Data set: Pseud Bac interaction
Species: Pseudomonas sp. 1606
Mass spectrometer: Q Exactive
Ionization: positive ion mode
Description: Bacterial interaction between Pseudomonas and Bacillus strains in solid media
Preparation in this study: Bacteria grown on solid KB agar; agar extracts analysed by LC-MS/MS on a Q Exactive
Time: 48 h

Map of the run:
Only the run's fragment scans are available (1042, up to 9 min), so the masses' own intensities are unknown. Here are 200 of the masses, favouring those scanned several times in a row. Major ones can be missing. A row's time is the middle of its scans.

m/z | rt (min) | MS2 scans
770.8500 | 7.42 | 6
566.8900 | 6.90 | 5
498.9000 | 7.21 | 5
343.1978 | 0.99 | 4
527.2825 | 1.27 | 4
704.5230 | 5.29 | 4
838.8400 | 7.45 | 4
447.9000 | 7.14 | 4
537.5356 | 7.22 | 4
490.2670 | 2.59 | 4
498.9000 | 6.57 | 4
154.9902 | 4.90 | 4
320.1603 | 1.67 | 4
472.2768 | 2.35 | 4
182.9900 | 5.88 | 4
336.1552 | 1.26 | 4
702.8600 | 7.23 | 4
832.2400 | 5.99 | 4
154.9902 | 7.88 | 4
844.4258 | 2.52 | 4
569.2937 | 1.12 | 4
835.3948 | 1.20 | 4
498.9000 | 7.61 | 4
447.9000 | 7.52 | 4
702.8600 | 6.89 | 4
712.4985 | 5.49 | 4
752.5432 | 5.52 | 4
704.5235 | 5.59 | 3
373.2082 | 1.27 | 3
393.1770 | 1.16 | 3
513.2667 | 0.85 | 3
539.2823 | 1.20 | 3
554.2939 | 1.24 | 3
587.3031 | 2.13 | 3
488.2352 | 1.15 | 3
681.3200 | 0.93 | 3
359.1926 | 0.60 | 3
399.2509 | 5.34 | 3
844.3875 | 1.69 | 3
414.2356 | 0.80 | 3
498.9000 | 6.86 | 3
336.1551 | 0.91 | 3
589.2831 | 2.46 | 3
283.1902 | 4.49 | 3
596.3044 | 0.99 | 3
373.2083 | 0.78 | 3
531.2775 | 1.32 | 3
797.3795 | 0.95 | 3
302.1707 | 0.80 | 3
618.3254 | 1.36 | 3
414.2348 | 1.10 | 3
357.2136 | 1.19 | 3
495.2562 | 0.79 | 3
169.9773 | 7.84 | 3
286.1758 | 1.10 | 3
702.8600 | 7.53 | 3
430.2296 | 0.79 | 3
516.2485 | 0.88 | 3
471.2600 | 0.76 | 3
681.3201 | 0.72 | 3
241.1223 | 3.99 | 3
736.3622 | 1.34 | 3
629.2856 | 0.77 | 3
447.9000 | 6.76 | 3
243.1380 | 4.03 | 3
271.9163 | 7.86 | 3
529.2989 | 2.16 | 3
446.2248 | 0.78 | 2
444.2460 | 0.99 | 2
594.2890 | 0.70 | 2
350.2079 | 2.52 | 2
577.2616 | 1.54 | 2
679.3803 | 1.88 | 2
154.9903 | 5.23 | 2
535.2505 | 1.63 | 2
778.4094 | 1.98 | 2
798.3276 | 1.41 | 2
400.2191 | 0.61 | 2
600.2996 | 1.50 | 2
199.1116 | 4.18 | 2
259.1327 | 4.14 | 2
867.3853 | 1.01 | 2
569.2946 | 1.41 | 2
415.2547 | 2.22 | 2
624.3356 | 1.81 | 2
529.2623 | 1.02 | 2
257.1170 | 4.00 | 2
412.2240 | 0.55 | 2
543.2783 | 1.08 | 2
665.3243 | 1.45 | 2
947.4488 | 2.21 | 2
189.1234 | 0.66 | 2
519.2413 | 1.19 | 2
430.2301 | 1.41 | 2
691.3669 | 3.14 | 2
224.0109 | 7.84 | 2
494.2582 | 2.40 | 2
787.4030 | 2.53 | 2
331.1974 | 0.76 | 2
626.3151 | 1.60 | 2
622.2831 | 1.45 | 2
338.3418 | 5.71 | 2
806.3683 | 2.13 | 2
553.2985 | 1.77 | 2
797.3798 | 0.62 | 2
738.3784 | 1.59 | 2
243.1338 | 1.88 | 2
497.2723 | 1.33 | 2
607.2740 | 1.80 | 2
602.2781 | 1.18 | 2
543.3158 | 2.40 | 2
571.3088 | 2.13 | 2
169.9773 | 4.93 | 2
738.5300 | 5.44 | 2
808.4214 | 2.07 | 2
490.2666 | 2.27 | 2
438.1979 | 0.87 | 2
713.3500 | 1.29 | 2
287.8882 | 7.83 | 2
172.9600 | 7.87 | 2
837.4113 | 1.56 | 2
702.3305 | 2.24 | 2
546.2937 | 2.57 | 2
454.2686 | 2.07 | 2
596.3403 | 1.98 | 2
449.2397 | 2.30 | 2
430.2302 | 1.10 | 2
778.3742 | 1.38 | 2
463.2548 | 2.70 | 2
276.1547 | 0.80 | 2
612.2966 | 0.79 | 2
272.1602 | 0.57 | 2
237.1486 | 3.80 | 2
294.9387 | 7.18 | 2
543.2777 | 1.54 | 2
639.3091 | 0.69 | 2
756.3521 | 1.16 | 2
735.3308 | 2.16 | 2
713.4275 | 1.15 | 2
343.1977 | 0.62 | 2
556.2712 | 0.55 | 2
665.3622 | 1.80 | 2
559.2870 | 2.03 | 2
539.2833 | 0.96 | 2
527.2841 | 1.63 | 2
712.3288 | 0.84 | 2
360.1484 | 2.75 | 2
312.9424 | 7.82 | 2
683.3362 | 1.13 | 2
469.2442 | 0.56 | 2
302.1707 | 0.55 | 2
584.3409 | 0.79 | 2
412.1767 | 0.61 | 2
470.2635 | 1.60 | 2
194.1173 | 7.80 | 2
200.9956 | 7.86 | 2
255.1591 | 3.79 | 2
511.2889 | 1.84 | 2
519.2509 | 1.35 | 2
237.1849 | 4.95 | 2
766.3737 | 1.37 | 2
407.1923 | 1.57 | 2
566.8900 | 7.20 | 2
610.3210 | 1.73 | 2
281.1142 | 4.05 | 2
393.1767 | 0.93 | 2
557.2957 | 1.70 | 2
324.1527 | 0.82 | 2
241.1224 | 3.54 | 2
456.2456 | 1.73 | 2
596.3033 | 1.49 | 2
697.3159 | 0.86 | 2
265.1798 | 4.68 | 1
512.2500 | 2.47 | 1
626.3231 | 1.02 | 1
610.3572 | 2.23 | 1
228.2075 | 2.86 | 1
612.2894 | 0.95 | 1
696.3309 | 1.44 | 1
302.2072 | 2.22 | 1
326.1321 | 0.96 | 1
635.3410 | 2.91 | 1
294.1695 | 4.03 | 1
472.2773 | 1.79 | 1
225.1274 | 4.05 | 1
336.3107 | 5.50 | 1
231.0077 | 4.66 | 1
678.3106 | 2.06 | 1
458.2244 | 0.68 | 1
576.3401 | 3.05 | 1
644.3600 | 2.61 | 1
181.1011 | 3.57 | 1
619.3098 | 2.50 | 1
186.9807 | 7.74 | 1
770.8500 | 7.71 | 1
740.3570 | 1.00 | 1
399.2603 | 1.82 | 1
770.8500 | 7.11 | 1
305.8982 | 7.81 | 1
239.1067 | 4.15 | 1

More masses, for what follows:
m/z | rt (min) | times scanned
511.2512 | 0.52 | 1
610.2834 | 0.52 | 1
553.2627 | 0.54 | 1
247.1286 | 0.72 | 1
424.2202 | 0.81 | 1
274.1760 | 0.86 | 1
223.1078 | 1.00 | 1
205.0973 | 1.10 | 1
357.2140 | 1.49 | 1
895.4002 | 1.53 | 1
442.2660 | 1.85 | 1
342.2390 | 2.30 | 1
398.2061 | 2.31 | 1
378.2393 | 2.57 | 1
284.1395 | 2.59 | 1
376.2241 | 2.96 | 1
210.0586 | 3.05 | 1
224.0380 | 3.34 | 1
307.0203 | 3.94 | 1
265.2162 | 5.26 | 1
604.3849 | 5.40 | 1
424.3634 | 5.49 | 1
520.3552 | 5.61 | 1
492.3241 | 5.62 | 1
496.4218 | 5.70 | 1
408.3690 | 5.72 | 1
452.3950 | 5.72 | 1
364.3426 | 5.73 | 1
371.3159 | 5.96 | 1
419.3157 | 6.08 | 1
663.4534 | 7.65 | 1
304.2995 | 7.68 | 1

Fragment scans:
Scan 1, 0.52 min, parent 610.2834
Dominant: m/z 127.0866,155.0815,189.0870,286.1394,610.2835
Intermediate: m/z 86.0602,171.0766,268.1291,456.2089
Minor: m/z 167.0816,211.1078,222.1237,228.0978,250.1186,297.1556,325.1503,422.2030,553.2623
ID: [M+H]+ of C26H39N7O10; a weak lead is NCC(=O)N1CCCC1C(=O)N1CC(O)CC1C(=O)NCC(=O)N1CCCC1C(=O)N1CC(O)CC1C(=O)NCC(=O)O or something close to it. Confidence 0.62.
Annotated peaks:
  86.0602 = C4H8NO+
  127.0866 = C6H11N2O+
  155.0815 = C7H11N2O2+
  171.0766 = C7H11N2O3+
  189.0870 = C7H13N2O4+
  211.1078 = C10H15N2O3+
  228.0978 = C9H14N3O4+
  250.1186 = C12H16N3O3+
  268.1291 = C12H18N3O4+
  286.1394 = C12H20N3O5+
  456.2089 = C19H30N5O8+
  553.2623 = C24H37N6O9+ (C2H3NO lost)
  610.2835 = C26H40N7O10+ precursor

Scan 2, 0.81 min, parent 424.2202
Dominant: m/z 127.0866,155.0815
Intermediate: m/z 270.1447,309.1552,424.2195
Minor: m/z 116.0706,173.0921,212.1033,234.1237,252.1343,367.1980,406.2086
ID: Likely NCC(=O)N1CCCC1C(=O)N1CCCC1C(=O)NCC(=O)N1CCCC1C(=O)O or a close isomer (C19H29N5O6, [M+H]+). Confidence 0.74. Likely class: Polypeptides.
Annotated peaks:
  116.0706 = C5H10NO2+
  127.0866 = C6H11N2O+
  155.0815 = C7H11N2O2+
  173.0921 = C7H13N2O3+
  212.1033 = C9H14N3O3+
  234.1237 = C12H16N3O2+
  252.1343 = C12H18N3O3+
  270.1447 = C12H20N3O4+
  309.1552 = C14H21N4O4+
  367.1980 = C17H27N4O5+ (C2H3NO lost)
  424.2195 = C19H30N5O6+ precursor

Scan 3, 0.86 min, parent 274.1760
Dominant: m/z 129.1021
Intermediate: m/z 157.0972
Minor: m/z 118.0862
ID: [M+H]+ of C12H23N3O4; a weak lead is Gly-Val-Val, CC(C)C(NC(=O)C(NC(=O)CN)C(C)C)C(=O)O or something close to it. Confidence 0.63.
Annotated peaks:
  118.0862 = C5H12NO2+
  129.1021 = C6H13N2O+
  157.0972 = C7H13N2O2+

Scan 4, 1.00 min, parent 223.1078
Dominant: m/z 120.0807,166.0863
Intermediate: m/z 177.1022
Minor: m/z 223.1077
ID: [M+H]+, C11H14N2O3, c1ccccc1CC(NC(=O)CN)C(=O)O, Glycyl-L-phenylalanine [level 2].
Annotated peaks:
  120.0807 = C8H10N+ phenylalanine immonium
  166.0863 = C9H12NO2+ (C2H3NO lost)
  177.1022 = C10H13N2O+ (CH2O2 lost)
  223.1077 = C11H15N2O3+ precursor

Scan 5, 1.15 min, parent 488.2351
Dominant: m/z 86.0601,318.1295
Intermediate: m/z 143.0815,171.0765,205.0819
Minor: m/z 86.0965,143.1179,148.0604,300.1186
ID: [M+H]+ of C20H33N5O9; a weak lead is CC(C)CC(NC(=O)CN)C(=O)N1CC(O)CC1C(=O)NCC(=O)NC(CCC(=O)O)C(=O)O or something close to it. Confidence 0.52.
Possible structures for C20H33N5O9 [M+H]+ (probability):
  CC(C)CC(NC(=O)CN)C(=O)N1CC(O)CC1C(=O)NCC(=O)NC(CCC(=O)O)C(=O)O, p=0.41
  CCC(C)C(NC(=O)CN)C(=O)N1CC(O)CC1C(=O)NCC(=O)NC(CCC(=O)O)C(=O)O (in silico), p=0.04
  something else, p=0.55
Annotated peaks:
  86.0601 = C4H8NO+
  86.0965 = C5H12N+
  143.0815 = C6H11N2O2+
  143.1179 = C7H15N2O+
  148.0604 = C5H10NO4+
  171.0765 = C7H11N2O3+
  205.0819 = C7H13N2O5+
  318.1295 = C12H20N3O7+

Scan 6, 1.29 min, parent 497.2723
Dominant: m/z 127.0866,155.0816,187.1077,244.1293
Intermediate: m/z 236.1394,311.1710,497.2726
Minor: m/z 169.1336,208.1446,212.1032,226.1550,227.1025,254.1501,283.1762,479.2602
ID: Likely CC(NC(=O)C1CCCN1C(=O)CNC(=O)C(NC(=O)C1CCCN1C(=O)CN)C(C)C)C(=O)O or a close isomer (C22H36N6O7, [M+H]+). Confidence 0.76.
Annotated peaks:
  127.0866 = C6H11N2O+
  155.0816 = C7H11N2O2+
  169.1336 = C9H17N2O+
  187.1077 = C8H15N2O3+
  212.1032 = C9H14N3O3+
  226.1550 = C11H20N3O2+
  236.1394 = C12H18N3O2+
  244.1293 = C10H18N3O4+
  254.1501 = C12H20N3O3+
  311.1710 = C14H23N4O4+
  497.2726 = C22H37N6O7+ precursor

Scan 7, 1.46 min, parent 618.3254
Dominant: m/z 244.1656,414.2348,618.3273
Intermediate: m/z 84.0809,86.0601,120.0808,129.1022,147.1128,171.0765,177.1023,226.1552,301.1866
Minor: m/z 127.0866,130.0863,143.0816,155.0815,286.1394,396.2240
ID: Likely NCCCCC(NC(=O)C1CCCN1C(=O)CNC(=O)C1CC(O)CN1C(=O)C(Cc1ccccc1)NC(=O)CN)C(=O)O or a close isomer (C29H43N7O8, [M+H]+). Confidence 0.75. Likely class: Carboxylic acids and derivatives.
Annotated peaks:
  84.0809 = C5H10N+
  86.0601 = C4H8NO+
  120.0808 = C8H10N+
  127.0866 = C6H11N2O+
  129.1022 = C6H13N2O+
  130.0863 = C6H12NO2+
  143.0816 = C6H11N2O2+
  147.1128 = C6H15N2O2+
  155.0815 = C7H11N2O2+
  171.0765 = C7H11N2O3+
  177.1023 = C10H13N2O+
  226.1552 = C11H20N3O2+
  244.1656 = C11H22N3O3+
  286.1394 = C12H20N3O5+
  301.1866 = C13H25N4O4+
  396.2240 = C18H30N5O5+
  414.2348 = C18H32N5O6+
  618.3273 = C29H44N7O8+ precursor

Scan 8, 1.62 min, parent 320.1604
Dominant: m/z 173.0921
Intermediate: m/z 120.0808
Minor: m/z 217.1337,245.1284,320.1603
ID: Likely Phe-Pro-Gly, NC(Cc1ccccc1)C(=O)N1CCCC1C(=O)NCC(=O)O or a close isomer (C16H21N3O4, [M+H]+). Confidence 0.81. Likely class: Carboxylic acids and derivatives.
Annotated peaks:
  120.0808 = C8H10N+
  173.0921 = C7H13N2O3+
  217.1337 = C13H17N2O+
  245.1284 = C14H17N2O2+ (C2H5NO2 lost)
  320.1603 = C16H22N3O4+ precursor

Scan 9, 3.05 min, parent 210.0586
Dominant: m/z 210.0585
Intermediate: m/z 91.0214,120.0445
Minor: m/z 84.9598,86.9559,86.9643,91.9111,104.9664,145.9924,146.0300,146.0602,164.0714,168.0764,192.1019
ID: Tentatively Aerugine, OCC1CSC(c2ccccc2O)=N1 (C10H11NO2S, [M+H]+). This scan alone may not settle the call. Confidence 0.57.
Possible structures for C10H11NO2S [M+H]+ (probability):
  Aerugine, OCC1CSC(c2ccccc2O)=N1, p=0.57
  something else, p=0.43
Annotated peaks:
  91.0214 = C3H7OS+
  120.0445 = C7H6NO+ (C3H6OS lost)
  146.0602 = C9H8NO+ (CH4OS lost)
  164.0714 = C9H10NO2+ (CH2S lost)
  210.0585 = C10H12NO2S+ precursor

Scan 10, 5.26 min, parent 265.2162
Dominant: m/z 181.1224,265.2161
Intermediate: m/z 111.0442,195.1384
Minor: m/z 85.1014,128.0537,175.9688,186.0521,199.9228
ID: Tentatively Resorstatin, CCCCCCc1c(O)cc(CCCCC)cc1O (C17H28O2, [M+H]+). Confidence 0.59. Likely class: Phenols.
Possible structures for C17H28O2 [M+H]+ (probability):
  Resorstatin, CCCCCCc1c(O)cc(CCCCC)cc1O, p=0.59
  4-hexyl-5-pentylbenzene-1,2-diol, CCCCCCc1cc(O)c(O)cc1CCCCC, p=0.03
  something else, p=0.38
Annotated peaks:
  85.1014 = C6H13+
  111.0442 = C6H7O2+
  181.1224 = C11H17O2+ (C6H12 lost)
  195.1384 = C12H19O2+ (C5H10 lost)
  265.2161 = C17H29O2+ precursor

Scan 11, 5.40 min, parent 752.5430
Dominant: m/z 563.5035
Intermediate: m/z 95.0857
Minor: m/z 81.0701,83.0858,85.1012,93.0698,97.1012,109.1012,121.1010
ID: Lipid: PG 33:1 (C39H75O10P, [M+NH4]+).
Annotated peaks:
  81.0701 = C6H9+
  83.0858 = C6H11+
  95.0857 = C7H11+
  109.1012 = C8H13+
  121.1010 = C9H13+
  563.5035 = C36H67O4+

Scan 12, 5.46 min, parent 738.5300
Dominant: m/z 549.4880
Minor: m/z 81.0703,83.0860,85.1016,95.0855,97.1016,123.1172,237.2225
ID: Lipid: PG 32:1 (C38H73O10P, [M+NH4]+).
Annotated peaks:
  81.0703 = C6H9+
  83.0860 = C6H11+
  95.0855 = C7H11+
  97.1016 = C7H13+
  549.4880 = C35H65O4+

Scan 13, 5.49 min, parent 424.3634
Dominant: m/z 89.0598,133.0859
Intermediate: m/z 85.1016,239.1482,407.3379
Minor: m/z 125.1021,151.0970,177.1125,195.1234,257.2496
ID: Likely Laureth-5, CCCCCCCCCCCCOCCOCCOCCOCCOCCO or a close isomer (C22H46O6, [M+NH4]+). Confidence 0.81.
Annotated peaks:
  85.1016 = C6H13+
  151.0970 = C6H15O4+
  195.1234 = C8H19O5+
  239.1482 = C10H23O6+
  407.3379 = C22H47O6+ (NH3 lost)

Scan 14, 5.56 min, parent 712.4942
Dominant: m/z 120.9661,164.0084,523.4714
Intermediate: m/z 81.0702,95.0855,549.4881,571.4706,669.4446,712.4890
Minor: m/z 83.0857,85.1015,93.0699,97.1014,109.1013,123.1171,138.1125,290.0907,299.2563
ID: phosphatidylethanolamine; PE 34:4; C39H70NO8P; [M+H]+.
Annotated peaks:
  81.0702 = C6H9+
  83.0857 = C6H11+
  85.1015 = C6H13+
  93.0699 = C7H9+
  95.0855 = C7H11+
  97.1014 = C7H13+
  109.1013 = C8H13+
  123.1171 = C9H15+
  523.4714 = C33H63O4+
  549.4881 = C35H65O4+
  571.4706 = C37H63O4+
  712.4890 = C39H71NO8P+ precursor

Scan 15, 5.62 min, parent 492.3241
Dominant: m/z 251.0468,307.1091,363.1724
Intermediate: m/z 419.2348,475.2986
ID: Tentatively bis(2,4-ditert-butylphenyl) hydrogen phosphate, CC(C)(C)c1ccc(OP(=O)(O)Oc2ccc(C(C)(C)C)cc2C(C)(C)C)c(C(C)(C)C)c1 (C28H43O4P, [M+NH4]+). Confidence 0.64.
Possible structures for C28H43O4P [M+NH4]+ (probability):
  bis(2,4-ditert-butylphenyl) hydrogen phosphate, CC(C)(C)c1ccc(OP(=O)(O)Oc2ccc(C(C)(C)C)cc2C(C)(C)C)c(C(C)(C)C)c1, p=0.64
  bis(2,6-ditert-butylphenyl) hydrogen phosphate, CC(C)(C)c1cccc(C(C)(C)C)c1OP(=O)(O)Oc1c(C(C)(C)C)cccc1C(C)(C)C, p=0.04
  bis(3,5-ditert-butylphenyl) hydrogen phosphate, CC(C)(C)c1cc(OP(=O)(O)Oc2cc(C(C)(C)C)cc(C(C)(C)C)c2)cc(C(C)(C)C)c1, p=0.03
  something else, p=0.29
Annotated peaks:
  251.0468 = C12H12O4P+
  307.1091 = C16H20O4P+
  363.1724 = C20H28O4P+
  419.2348 = C24H36O4P+ (C4H11N lost)
  475.2986 = C28H44O4P+ (NH3 lost)

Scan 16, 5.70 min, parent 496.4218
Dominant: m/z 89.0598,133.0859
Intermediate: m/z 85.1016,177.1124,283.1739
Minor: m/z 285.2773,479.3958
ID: [M+NH4]+ of C26H54O7; a weak lead is 3,6,9,12,15,18-Hexaoxadotriacontan-1-ol, CCCCCCCCCCCCCCOCCOCCOCCOCCOCCOCCO or something close to it. Confidence 0.57. Likely class: Organooxygen compounds.
Annotated peaks:
  85.1016 = C6H13+
  479.3958 = C26H55O7+ (NH3 lost)

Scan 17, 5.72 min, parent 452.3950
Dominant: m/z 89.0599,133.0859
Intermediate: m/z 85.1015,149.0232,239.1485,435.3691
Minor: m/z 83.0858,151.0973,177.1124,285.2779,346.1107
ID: [M+NH4]+ of C24H50O6; a weak lead is CCCCCCCCCCCCCCOCCOCCOCCOCCOCCO or something close to it. Confidence 0.54.
Annotated peaks:
  83.0858 = C6H11+
  85.1015 = C6H13+
  151.0973 = C6H15O4+
  239.1485 = C10H23O6+
  435.3691 = C24H51O6+ (NH3 lost)

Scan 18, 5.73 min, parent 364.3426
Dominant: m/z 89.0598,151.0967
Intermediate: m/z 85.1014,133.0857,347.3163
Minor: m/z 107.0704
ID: [M+NH4]+ of C20H42O4; a weak lead is 2-[2-(2-tetradecoxyethoxy)ethoxy]ethanol, CCCCCCCCCCCCCCOCCOCCOCCO or something close to it. Confidence 0.61. Likely class: Organooxygen compounds.
Annotated peaks:
  85.1014 = C6H13+
  107.0704 = C4H11O3+
  151.0967 = C6H15O4+
  347.3163 = C20H43O4+ (NH3 lost)

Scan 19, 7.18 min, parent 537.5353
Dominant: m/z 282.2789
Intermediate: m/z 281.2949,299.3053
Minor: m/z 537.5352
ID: Likely N-[2-(hexadecanoylamino)ethyl]hexadecanamide, CCCCCCCCCCCCCCCC(=O)NCCNC(=O)CCCCCCCCCCCCCCC or a close isomer (C34H68N2O2, [M+H]+). Confidence 0.73.
Annotated peaks:
  281.2949 = C18H37N2+
  282.2789 = C18H36NO+
  299.3053 = C18H39N2O+
  537.5352 = C34H69N2O2+ precursor

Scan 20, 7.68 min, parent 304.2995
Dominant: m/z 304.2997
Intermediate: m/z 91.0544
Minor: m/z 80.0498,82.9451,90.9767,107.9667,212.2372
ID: [M]+ of C21H38N; a weak lead is Benzododecinium, CCCCCCCCCCCC[N+](C)(C)Cc1ccccc1 or something close to it. Confidence 0.67.
Annotated peaks:
  80.0498 = C5H6N+
  91.0544 = C7H7+
  212.2372 = C14H30N+ (C7H8 lost)
  304.2997 = C21H38N+ precursor

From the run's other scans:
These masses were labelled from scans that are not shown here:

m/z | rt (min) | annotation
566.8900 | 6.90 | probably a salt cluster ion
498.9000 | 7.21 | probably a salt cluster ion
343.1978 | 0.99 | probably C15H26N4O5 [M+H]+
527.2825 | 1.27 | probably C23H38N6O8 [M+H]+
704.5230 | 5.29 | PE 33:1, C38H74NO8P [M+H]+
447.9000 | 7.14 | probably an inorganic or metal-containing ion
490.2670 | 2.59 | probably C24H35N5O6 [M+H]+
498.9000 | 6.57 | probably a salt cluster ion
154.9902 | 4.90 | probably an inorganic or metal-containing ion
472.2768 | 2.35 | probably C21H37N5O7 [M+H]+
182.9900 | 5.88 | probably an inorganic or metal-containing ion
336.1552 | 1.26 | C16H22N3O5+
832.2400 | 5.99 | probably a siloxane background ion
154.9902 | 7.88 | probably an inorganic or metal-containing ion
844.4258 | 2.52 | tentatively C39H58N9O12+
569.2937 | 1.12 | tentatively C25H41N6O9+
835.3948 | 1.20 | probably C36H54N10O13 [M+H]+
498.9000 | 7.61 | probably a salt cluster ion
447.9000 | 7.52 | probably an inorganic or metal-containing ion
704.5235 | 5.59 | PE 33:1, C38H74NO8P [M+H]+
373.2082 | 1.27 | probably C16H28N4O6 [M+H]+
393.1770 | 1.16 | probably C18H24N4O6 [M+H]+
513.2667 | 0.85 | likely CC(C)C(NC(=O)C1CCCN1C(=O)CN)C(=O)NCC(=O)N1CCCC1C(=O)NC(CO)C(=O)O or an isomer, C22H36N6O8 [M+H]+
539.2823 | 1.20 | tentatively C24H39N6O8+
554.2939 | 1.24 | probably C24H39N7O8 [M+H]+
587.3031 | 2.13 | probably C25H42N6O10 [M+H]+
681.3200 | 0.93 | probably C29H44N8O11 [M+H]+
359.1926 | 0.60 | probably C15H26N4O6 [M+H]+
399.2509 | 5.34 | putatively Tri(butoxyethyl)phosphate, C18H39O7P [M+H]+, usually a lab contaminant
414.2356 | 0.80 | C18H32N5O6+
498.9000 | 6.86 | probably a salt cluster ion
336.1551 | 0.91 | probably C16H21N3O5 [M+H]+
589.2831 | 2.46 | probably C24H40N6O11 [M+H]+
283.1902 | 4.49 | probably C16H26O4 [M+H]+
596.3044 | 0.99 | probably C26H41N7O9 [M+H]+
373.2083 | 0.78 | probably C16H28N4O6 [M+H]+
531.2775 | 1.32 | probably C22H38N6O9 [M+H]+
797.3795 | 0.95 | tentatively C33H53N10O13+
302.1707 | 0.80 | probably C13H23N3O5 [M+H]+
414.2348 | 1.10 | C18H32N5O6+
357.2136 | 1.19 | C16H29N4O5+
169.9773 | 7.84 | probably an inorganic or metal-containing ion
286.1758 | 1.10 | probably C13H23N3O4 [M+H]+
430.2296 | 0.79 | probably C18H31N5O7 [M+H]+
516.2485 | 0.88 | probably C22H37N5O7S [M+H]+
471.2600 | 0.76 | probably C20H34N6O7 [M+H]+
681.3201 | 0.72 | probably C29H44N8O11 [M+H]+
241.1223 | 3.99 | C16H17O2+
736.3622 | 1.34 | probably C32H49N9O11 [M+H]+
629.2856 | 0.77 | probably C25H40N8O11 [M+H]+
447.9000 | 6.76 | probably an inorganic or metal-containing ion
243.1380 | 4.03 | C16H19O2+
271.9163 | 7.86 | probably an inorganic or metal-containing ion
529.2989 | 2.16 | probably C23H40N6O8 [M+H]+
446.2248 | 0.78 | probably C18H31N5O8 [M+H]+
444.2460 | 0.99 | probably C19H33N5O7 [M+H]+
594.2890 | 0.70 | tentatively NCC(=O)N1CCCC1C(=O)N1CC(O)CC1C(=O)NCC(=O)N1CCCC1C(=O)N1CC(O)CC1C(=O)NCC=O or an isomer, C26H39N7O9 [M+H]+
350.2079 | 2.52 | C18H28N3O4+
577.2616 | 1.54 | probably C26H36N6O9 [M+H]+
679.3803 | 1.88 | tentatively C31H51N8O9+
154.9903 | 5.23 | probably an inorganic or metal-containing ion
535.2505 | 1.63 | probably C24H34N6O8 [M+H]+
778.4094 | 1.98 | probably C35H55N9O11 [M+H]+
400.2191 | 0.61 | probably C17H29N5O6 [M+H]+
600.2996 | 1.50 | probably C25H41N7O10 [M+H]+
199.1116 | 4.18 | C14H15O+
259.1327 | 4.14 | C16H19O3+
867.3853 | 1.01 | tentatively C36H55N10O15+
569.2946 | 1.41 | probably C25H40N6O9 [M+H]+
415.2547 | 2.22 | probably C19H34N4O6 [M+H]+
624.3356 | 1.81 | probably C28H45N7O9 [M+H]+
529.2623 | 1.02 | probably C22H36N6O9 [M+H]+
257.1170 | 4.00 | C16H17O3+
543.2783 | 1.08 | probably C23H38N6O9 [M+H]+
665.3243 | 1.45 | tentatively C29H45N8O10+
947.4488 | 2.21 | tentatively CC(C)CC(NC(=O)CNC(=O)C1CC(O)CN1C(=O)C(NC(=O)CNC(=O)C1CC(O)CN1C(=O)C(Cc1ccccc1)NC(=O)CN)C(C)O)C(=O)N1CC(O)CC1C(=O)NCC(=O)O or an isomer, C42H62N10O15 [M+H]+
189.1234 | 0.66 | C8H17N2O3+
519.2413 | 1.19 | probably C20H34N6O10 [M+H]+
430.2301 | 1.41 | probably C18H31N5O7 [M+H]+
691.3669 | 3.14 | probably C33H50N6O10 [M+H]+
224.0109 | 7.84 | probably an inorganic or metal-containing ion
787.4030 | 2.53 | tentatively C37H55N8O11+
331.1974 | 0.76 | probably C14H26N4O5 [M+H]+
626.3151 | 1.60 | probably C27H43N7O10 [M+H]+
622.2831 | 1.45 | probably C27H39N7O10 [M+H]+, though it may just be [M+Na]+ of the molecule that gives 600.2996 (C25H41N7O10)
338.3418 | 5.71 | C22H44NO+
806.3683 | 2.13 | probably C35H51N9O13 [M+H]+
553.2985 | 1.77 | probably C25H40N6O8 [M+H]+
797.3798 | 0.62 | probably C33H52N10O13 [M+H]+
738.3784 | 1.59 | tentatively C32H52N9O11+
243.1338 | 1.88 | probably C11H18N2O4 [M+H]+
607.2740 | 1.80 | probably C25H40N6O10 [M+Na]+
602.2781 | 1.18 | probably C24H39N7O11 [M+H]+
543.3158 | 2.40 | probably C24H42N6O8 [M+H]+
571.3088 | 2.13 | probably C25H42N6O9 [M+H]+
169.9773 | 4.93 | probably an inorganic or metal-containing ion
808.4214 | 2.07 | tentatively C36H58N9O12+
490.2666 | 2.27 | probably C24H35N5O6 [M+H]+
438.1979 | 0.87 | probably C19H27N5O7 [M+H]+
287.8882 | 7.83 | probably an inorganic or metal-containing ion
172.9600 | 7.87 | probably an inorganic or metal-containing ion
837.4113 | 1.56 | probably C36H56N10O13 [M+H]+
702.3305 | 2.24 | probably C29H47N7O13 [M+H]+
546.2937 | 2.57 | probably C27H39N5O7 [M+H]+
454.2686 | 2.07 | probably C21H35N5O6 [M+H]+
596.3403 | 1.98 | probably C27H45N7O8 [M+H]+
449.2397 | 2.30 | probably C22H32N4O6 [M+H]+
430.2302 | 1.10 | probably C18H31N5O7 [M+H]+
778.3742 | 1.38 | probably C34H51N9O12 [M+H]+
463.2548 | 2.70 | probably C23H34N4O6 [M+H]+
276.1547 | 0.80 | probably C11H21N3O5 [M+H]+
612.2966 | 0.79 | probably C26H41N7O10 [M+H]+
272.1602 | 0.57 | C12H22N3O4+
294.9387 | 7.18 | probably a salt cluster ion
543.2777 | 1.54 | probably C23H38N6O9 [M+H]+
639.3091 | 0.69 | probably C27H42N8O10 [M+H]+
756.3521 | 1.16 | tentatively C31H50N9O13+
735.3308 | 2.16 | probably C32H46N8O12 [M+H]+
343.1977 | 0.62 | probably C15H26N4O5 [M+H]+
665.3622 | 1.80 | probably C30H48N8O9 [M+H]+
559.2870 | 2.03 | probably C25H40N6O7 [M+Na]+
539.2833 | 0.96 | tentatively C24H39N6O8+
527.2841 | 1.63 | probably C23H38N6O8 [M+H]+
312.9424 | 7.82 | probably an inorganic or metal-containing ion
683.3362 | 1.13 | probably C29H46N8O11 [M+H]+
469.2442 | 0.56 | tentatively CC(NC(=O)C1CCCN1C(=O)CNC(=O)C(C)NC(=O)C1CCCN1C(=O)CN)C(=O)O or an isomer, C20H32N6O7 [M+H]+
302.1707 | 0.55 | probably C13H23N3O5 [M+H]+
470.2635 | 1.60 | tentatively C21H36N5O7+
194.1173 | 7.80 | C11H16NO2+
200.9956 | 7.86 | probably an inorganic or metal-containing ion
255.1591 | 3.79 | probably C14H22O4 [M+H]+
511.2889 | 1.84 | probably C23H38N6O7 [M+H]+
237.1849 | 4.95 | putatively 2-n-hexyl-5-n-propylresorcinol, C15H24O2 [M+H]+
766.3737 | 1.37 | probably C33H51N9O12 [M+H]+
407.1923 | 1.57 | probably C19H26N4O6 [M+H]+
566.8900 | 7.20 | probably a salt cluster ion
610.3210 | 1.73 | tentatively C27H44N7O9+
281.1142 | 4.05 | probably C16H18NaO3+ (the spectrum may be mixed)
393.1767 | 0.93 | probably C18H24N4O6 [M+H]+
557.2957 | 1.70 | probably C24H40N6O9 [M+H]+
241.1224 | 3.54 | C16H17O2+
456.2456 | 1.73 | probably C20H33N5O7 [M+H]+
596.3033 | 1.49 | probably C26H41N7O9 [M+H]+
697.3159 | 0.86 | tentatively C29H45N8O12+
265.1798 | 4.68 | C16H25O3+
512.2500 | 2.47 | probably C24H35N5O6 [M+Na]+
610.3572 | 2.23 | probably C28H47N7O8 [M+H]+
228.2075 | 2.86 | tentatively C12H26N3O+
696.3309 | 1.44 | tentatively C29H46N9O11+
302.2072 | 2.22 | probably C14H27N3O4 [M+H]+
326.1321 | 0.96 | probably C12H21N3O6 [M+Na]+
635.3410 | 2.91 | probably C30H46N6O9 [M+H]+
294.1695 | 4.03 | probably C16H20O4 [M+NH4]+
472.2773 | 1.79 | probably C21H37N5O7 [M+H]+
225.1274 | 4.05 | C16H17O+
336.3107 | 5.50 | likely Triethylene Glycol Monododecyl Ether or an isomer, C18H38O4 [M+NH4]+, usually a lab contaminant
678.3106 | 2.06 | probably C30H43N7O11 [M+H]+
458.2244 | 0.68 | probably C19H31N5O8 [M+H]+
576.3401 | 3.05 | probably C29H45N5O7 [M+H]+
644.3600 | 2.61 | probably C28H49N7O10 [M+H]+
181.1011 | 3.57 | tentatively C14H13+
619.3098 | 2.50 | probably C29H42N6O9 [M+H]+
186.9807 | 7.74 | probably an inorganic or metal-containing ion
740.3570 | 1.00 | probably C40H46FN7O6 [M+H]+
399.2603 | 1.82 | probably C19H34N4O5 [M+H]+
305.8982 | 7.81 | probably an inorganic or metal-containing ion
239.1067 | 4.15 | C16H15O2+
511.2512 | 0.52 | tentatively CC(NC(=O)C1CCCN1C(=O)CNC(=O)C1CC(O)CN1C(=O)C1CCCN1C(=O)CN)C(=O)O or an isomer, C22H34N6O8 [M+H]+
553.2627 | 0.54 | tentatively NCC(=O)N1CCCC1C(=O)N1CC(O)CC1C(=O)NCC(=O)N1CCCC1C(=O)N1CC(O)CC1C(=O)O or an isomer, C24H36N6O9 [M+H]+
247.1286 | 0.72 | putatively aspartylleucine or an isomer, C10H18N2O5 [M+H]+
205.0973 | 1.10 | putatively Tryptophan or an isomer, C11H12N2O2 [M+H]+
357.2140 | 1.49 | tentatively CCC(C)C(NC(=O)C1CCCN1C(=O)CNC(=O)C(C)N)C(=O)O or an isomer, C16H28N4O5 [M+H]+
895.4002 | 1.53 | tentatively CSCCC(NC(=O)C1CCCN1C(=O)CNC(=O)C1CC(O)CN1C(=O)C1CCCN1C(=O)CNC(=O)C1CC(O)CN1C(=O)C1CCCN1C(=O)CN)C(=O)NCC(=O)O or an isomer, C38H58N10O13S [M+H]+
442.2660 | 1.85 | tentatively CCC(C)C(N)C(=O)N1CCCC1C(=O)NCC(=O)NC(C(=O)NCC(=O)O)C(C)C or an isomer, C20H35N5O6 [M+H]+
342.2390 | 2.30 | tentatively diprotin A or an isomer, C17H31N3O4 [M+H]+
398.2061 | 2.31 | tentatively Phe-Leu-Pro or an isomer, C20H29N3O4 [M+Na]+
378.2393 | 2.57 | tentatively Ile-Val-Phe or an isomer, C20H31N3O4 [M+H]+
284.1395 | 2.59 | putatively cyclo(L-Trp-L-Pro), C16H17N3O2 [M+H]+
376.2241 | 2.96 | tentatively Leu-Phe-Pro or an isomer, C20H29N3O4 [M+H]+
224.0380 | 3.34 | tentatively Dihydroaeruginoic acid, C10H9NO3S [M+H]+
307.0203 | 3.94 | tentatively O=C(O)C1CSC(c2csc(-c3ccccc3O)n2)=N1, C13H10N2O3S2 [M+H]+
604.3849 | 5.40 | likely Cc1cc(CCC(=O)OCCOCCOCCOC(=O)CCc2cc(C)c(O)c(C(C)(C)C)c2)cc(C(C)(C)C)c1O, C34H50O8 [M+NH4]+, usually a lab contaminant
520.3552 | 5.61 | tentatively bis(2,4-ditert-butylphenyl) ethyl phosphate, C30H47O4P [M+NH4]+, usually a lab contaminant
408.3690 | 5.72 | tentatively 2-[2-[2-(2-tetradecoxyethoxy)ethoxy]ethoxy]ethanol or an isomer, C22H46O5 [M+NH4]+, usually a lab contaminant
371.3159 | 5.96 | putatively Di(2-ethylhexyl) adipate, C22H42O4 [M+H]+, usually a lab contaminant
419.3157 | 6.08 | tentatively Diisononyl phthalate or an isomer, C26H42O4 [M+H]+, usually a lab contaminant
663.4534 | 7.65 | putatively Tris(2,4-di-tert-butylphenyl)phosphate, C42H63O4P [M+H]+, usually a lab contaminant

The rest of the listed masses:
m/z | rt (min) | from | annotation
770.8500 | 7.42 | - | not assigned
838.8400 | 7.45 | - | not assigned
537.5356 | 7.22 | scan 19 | likely N-[2-(hexadecanoylamino)ethyl]hexadecanamide or an isomer, C34H68N2O2 [M+H]+, usually a lab contaminant
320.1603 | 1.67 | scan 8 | likely Phe-Pro-Gly or an isomer, C16H21N3O4 [M+H]+
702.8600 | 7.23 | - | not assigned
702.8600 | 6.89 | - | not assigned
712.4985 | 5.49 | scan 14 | PE 34:4, C39H70NO8P [M+H]+
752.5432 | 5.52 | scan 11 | PG 33:1 or its isomer BMP, C39H75O10P [M+NH4]+
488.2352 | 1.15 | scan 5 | tentatively CC(C)CC(NC(=O)CN)C(=O)N1CC(O)CC1C(=O)NCC(=O)NC(CCC(=O)O)C(=O)O or an isomer, C20H33N5O9 [M+H]+
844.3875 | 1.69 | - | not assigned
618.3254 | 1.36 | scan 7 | likely NCCCCC(NC(=O)C1CCCN1C(=O)CNC(=O)C1CC(O)CN1C(=O)C(Cc1ccccc1)NC(=O)CN)C(=O)O or an isomer, C29H43N7O8 [M+H]+
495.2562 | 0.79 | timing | probably [M+H-H2O]+ of the molecule that gives 513.2667 (C22H36N6O8)
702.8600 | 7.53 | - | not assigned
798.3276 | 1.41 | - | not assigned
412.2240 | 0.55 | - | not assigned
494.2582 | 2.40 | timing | probably [M+Na]+ of the molecule that gives 472.2768 (C21H37N5O7)
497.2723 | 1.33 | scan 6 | likely CC(NC(=O)C1CCCN1C(=O)CNC(=O)C(NC(=O)C1CCCN1C(=O)CN)C(C)C)C(=O)O or an isomer, C22H36N6O7 [M+H]+
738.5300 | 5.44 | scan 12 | PG 32:1 or its isomer BMP, C38H73O10P [M+NH4]+
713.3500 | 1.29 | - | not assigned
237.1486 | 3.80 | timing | probably [M+H-H2O]+ of the molecule that gives 255.1591 (C14H22O4)
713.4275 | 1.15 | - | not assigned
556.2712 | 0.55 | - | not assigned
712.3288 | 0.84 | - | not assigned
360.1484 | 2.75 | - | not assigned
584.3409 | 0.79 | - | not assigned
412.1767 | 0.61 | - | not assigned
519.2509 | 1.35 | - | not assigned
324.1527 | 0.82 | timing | probably [M+Na]+ of the molecule that gives 302.1707 (C13H23N3O5)
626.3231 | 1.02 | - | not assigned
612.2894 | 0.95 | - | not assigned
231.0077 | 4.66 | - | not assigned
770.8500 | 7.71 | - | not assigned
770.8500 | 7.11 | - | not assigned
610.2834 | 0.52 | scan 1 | tentatively NCC(=O)N1CCCC1C(=O)N1CC(O)CC1C(=O)NCC(=O)N1CCCC1C(=O)N1CC(O)CC1C(=O)NCC(=O)O or an isomer, C26H39N7O10 [M+H]+
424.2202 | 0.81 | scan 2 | likely NCC(=O)N1CCCC1C(=O)N1CCCC1C(=O)NCC(=O)N1CCCC1C(=O)O or an isomer, C19H29N5O6 [M+H]+
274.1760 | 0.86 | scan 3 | tentatively Gly-Val-Val or an isomer, C12H23N3O4 [M+H]+
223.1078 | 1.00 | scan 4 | putatively Glycyl-L-phenylalanine, C11H14N2O3 [M+H]+
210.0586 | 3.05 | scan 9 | tentatively Aerugine, C10H11NO2S [M+H]+
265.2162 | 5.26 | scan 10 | tentatively Resorstatin, C17H28O2 [M+H]+
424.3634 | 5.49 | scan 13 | likely Laureth-5 or an isomer, C22H46O6 [M+NH4]+, usually a lab contaminant
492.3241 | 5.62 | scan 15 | tentatively bis(2,4-ditert-butylphenyl) hydrogen phosphate, C28H43O4P [M+NH4]+, usually a lab contaminant
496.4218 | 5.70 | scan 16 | tentatively 3,6,9,12,15,18-Hexaoxadotriacontan-1-ol or an isomer, C26H54O7 [M+NH4]+, usually a lab contaminant
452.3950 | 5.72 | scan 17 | tentatively CCCCCCCCCCCCCCOCCOCCOCCOCCOCCO or an isomer, C24H50O6 [M+NH4]+, usually a lab contaminant
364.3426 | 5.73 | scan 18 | tentatively 2-[2-(2-tetradecoxyethoxy)ethoxy]ethanol or an isomer, C20H42O4 [M+NH4]+, usually a lab contaminant
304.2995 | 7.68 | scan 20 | tentatively Benzododecinium or an isomer, C21H38N [M]+, usually a lab contaminant

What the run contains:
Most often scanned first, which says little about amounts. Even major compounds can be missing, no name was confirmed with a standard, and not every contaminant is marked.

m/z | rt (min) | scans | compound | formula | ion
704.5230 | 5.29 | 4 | PE 33:1 | C38H74NO8P | [M+H]+
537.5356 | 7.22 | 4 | likely N-[2-(hexadecanoylamino)ethyl]hexadecanamide or an isomer, usually a lab contaminant | C34H68N2O2 | [M+H]+
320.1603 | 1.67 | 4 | likely Phe-Pro-Gly or an isomer | C16H21N3O4 | [M+H]+
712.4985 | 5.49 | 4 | PE 34:4 | C39H70NO8P | [M+H]+
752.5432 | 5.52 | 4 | PG 33:1 or its isomer BMP | C39H75O10P | [M+NH4]+
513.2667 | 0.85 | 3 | likely CC(C)C(NC(=O)C1CCCN1C(=O)CN)C(=O)NCC(=O)N1CCCC1C(=O)NC(CO)C(=O)O or an isomer | C22H36N6O8 | [M+H]+
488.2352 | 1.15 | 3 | tentatively CC(C)CC(NC(=O)CN)C(=O)N1CC(O)CC1C(=O)NCC(=O)NC(CCC(=O)O)C(=O)O or an isomer | C20H33N5O9 | [M+H]+
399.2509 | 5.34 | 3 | putatively Tri(butoxyethyl)phosphate, usually a lab contaminant | C18H39O7P | [M+H]+
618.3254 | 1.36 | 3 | likely NCCCCC(NC(=O)C1CCCN1C(=O)CNC(=O)C1CC(O)CN1C(=O)C(Cc1ccccc1)NC(=O)CN)C(=O)O or an isomer | C29H43N7O8 | [M+H]+
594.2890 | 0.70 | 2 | tentatively NCC(=O)N1CCCC1C(=O)N1CC(O)CC1C(=O)NCC(=O)N1CCCC1C(=O)N1CC(O)CC1C(=O)NCC=O or an isomer | C26H39N7O9 | [M+H]+
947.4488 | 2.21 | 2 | tentatively CC(C)CC(NC(=O)CNC(=O)C1CC(O)CN1C(=O)C(NC(=O)CNC(=O)C1CC(O)CN1C(=O)C(Cc1ccccc1)NC(=O)CN)C(C)O)C(=O)N1CC(O)CC1C(=O)NCC(=O)O or an isomer | C42H62N10O15 | [M+H]+
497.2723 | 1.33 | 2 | likely CC(NC(=O)C1CCCN1C(=O)CNC(=O)C(NC(=O)C1CCCN1C(=O)CN)C(C)C)C(=O)O or an isomer | C22H36N6O7 | [M+H]+
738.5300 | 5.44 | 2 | PG 32:1 or its isomer BMP | C38H73O10P | [M+NH4]+
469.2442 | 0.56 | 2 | tentatively CC(NC(=O)C1CCCN1C(=O)CNC(=O)C(C)NC(=O)C1CCCN1C(=O)CN)C(=O)O or an isomer | C20H32N6O7 | [M+H]+
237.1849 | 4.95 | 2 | putatively 2-n-hexyl-5-n-propylresorcinol | C15H24O2 | [M+H]+
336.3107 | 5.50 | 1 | likely Triethylene Glycol Monododecyl Ether or an isomer, usually a lab contaminant | C18H38O4 | [M+NH4]+
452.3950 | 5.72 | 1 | tentatively CCCCCCCCCCCCCCOCCOCCOCCOCCOCCO or an isomer, usually a lab contaminant | C24H50O6 | [M+NH4]+
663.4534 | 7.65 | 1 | putatively Tris(2,4-di-tert-butylphenyl)phosphate, usually a lab contaminant | C42H63O4P | [M+H]+
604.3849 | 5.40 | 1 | likely Cc1cc(CCC(=O)OCCOCCOCCOC(=O)CCc2cc(C)c(O)c(C(C)(C)C)c2)cc(C(C)(C)C)c1O, usually a lab contaminant | C34H50O8 | [M+NH4]+
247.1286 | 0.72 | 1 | putatively aspartylleucine or an isomer | C10H18N2O5 | [M+H]+
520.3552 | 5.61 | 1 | tentatively bis(2,4-ditert-butylphenyl) ethyl phosphate, usually a lab contaminant | C30H47O4P | [M+NH4]+
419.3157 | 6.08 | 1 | tentatively Diisononyl phthalate or an isomer, usually a lab contaminant | C26H42O4 | [M+H]+
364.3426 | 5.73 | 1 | tentatively 2-[2-(2-tetradecoxyethoxy)ethoxy]ethanol or an isomer, usually a lab contaminant | C20H42O4 | [M+NH4]+
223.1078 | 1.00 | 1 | putatively Glycyl-L-phenylalanine | C11H14N2O3 | [M+H]+
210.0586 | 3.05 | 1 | tentatively Aerugine | C10H11NO2S | [M+H]+
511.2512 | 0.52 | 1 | tentatively CC(NC(=O)C1CCCN1C(=O)CNC(=O)C1CC(O)CN1C(=O)C1CCCN1C(=O)CN)C(=O)O or an isomer | C22H34N6O8 | [M+H]+
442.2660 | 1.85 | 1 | tentatively CCC(C)C(N)C(=O)N1CCCC1C(=O)NCC(=O)NC(C(=O)NCC(=O)O)C(C)C or an isomer | C20H35N5O6 | [M+H]+
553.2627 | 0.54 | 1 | tentatively NCC(=O)N1CCCC1C(=O)N1CC(O)CC1C(=O)NCC(=O)N1CCCC1C(=O)N1CC(O)CC1C(=O)O or an isomer | C24H36N6O9 | [M+H]+
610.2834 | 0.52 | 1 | tentatively NCC(=O)N1CCCC1C(=O)N1CC(O)CC1C(=O)NCC(=O)N1CCCC1C(=O)N1CC(O)CC1C(=O)NCC(=O)O or an isomer | C26H39N7O10 | [M+H]+
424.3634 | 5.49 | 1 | likely Laureth-5 or an isomer, usually a lab contaminant | C22H46O6 | [M+NH4]+
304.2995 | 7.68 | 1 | tentatively Benzododecinium or an isomer, usually a lab contaminant | C21H38N | [M]+
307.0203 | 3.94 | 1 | tentatively O=C(O)C1CSC(c2csc(-c3ccccc3O)n2)=N1 | C13H10N2O3S2 | [M+H]+
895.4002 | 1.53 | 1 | tentatively CSCCC(NC(=O)C1CCCN1C(=O)CNC(=O)C1CC(O)CN1C(=O)C1CCCN1C(=O)CNC(=O)C1CC(O)CN1C(=O)C1CCCN1C(=O)CN)C(=O)NCC(=O)O or an isomer | C38H58N10O13S | [M+H]+
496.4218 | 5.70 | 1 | tentatively 3,6,9,12,15,18-Hexaoxadotriacontan-1-ol or an isomer, usually a lab contaminant | C26H54O7 | [M+NH4]+
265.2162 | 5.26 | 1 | tentatively Resorstatin | C17H28O2 | [M+H]+
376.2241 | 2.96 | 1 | tentatively Leu-Phe-Pro or an isomer | C20H29N3O4 | [M+H]+
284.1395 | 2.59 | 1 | putatively cyclo(L-Trp-L-Pro) | C16H17N3O2 | [M+H]+
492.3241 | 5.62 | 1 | tentatively bis(2,4-ditert-butylphenyl) hydrogen phosphate, usually a lab contaminant | C28H43O4P | [M+NH4]+
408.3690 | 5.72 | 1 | tentatively 2-[2-[2-(2-tetradecoxyethoxy)ethoxy]ethoxy]ethanol or an isomer, usually a lab contaminant | C22H46O5 | [M+NH4]+
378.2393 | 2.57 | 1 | tentatively Ile-Val-Phe or an isomer | C20H31N3O4 | [M+H]+
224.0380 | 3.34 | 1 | tentatively Dihydroaeruginoic acid | C10H9NO3S | [M+H]+
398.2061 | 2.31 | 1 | tentatively Phe-Leu-Pro or an isomer | C20H29N3O4 | [M+Na]+
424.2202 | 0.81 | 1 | likely NCC(=O)N1CCCC1C(=O)N1CCCC1C(=O)NCC(=O)N1CCCC1C(=O)O or an isomer | C19H29N5O6 | [M+H]+
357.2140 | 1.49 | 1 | tentatively CCC(C)C(NC(=O)C1CCCN1C(=O)CNC(=O)C(C)N)C(=O)O or an isomer | C16H28N4O5 | [M+H]+
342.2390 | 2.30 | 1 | tentatively diprotin A or an isomer | C17H31N3O4 | [M+H]+
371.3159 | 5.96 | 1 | putatively Di(2-ethylhexyl) adipate, usually a lab contaminant | C22H42O4 | [M+H]+
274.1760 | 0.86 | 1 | tentatively Gly-Val-Val or an isomer | C12H23N3O4 | [M+H]+
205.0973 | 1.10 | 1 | putatively Tryptophan or an isomer | C11H12N2O2 | [M+H]+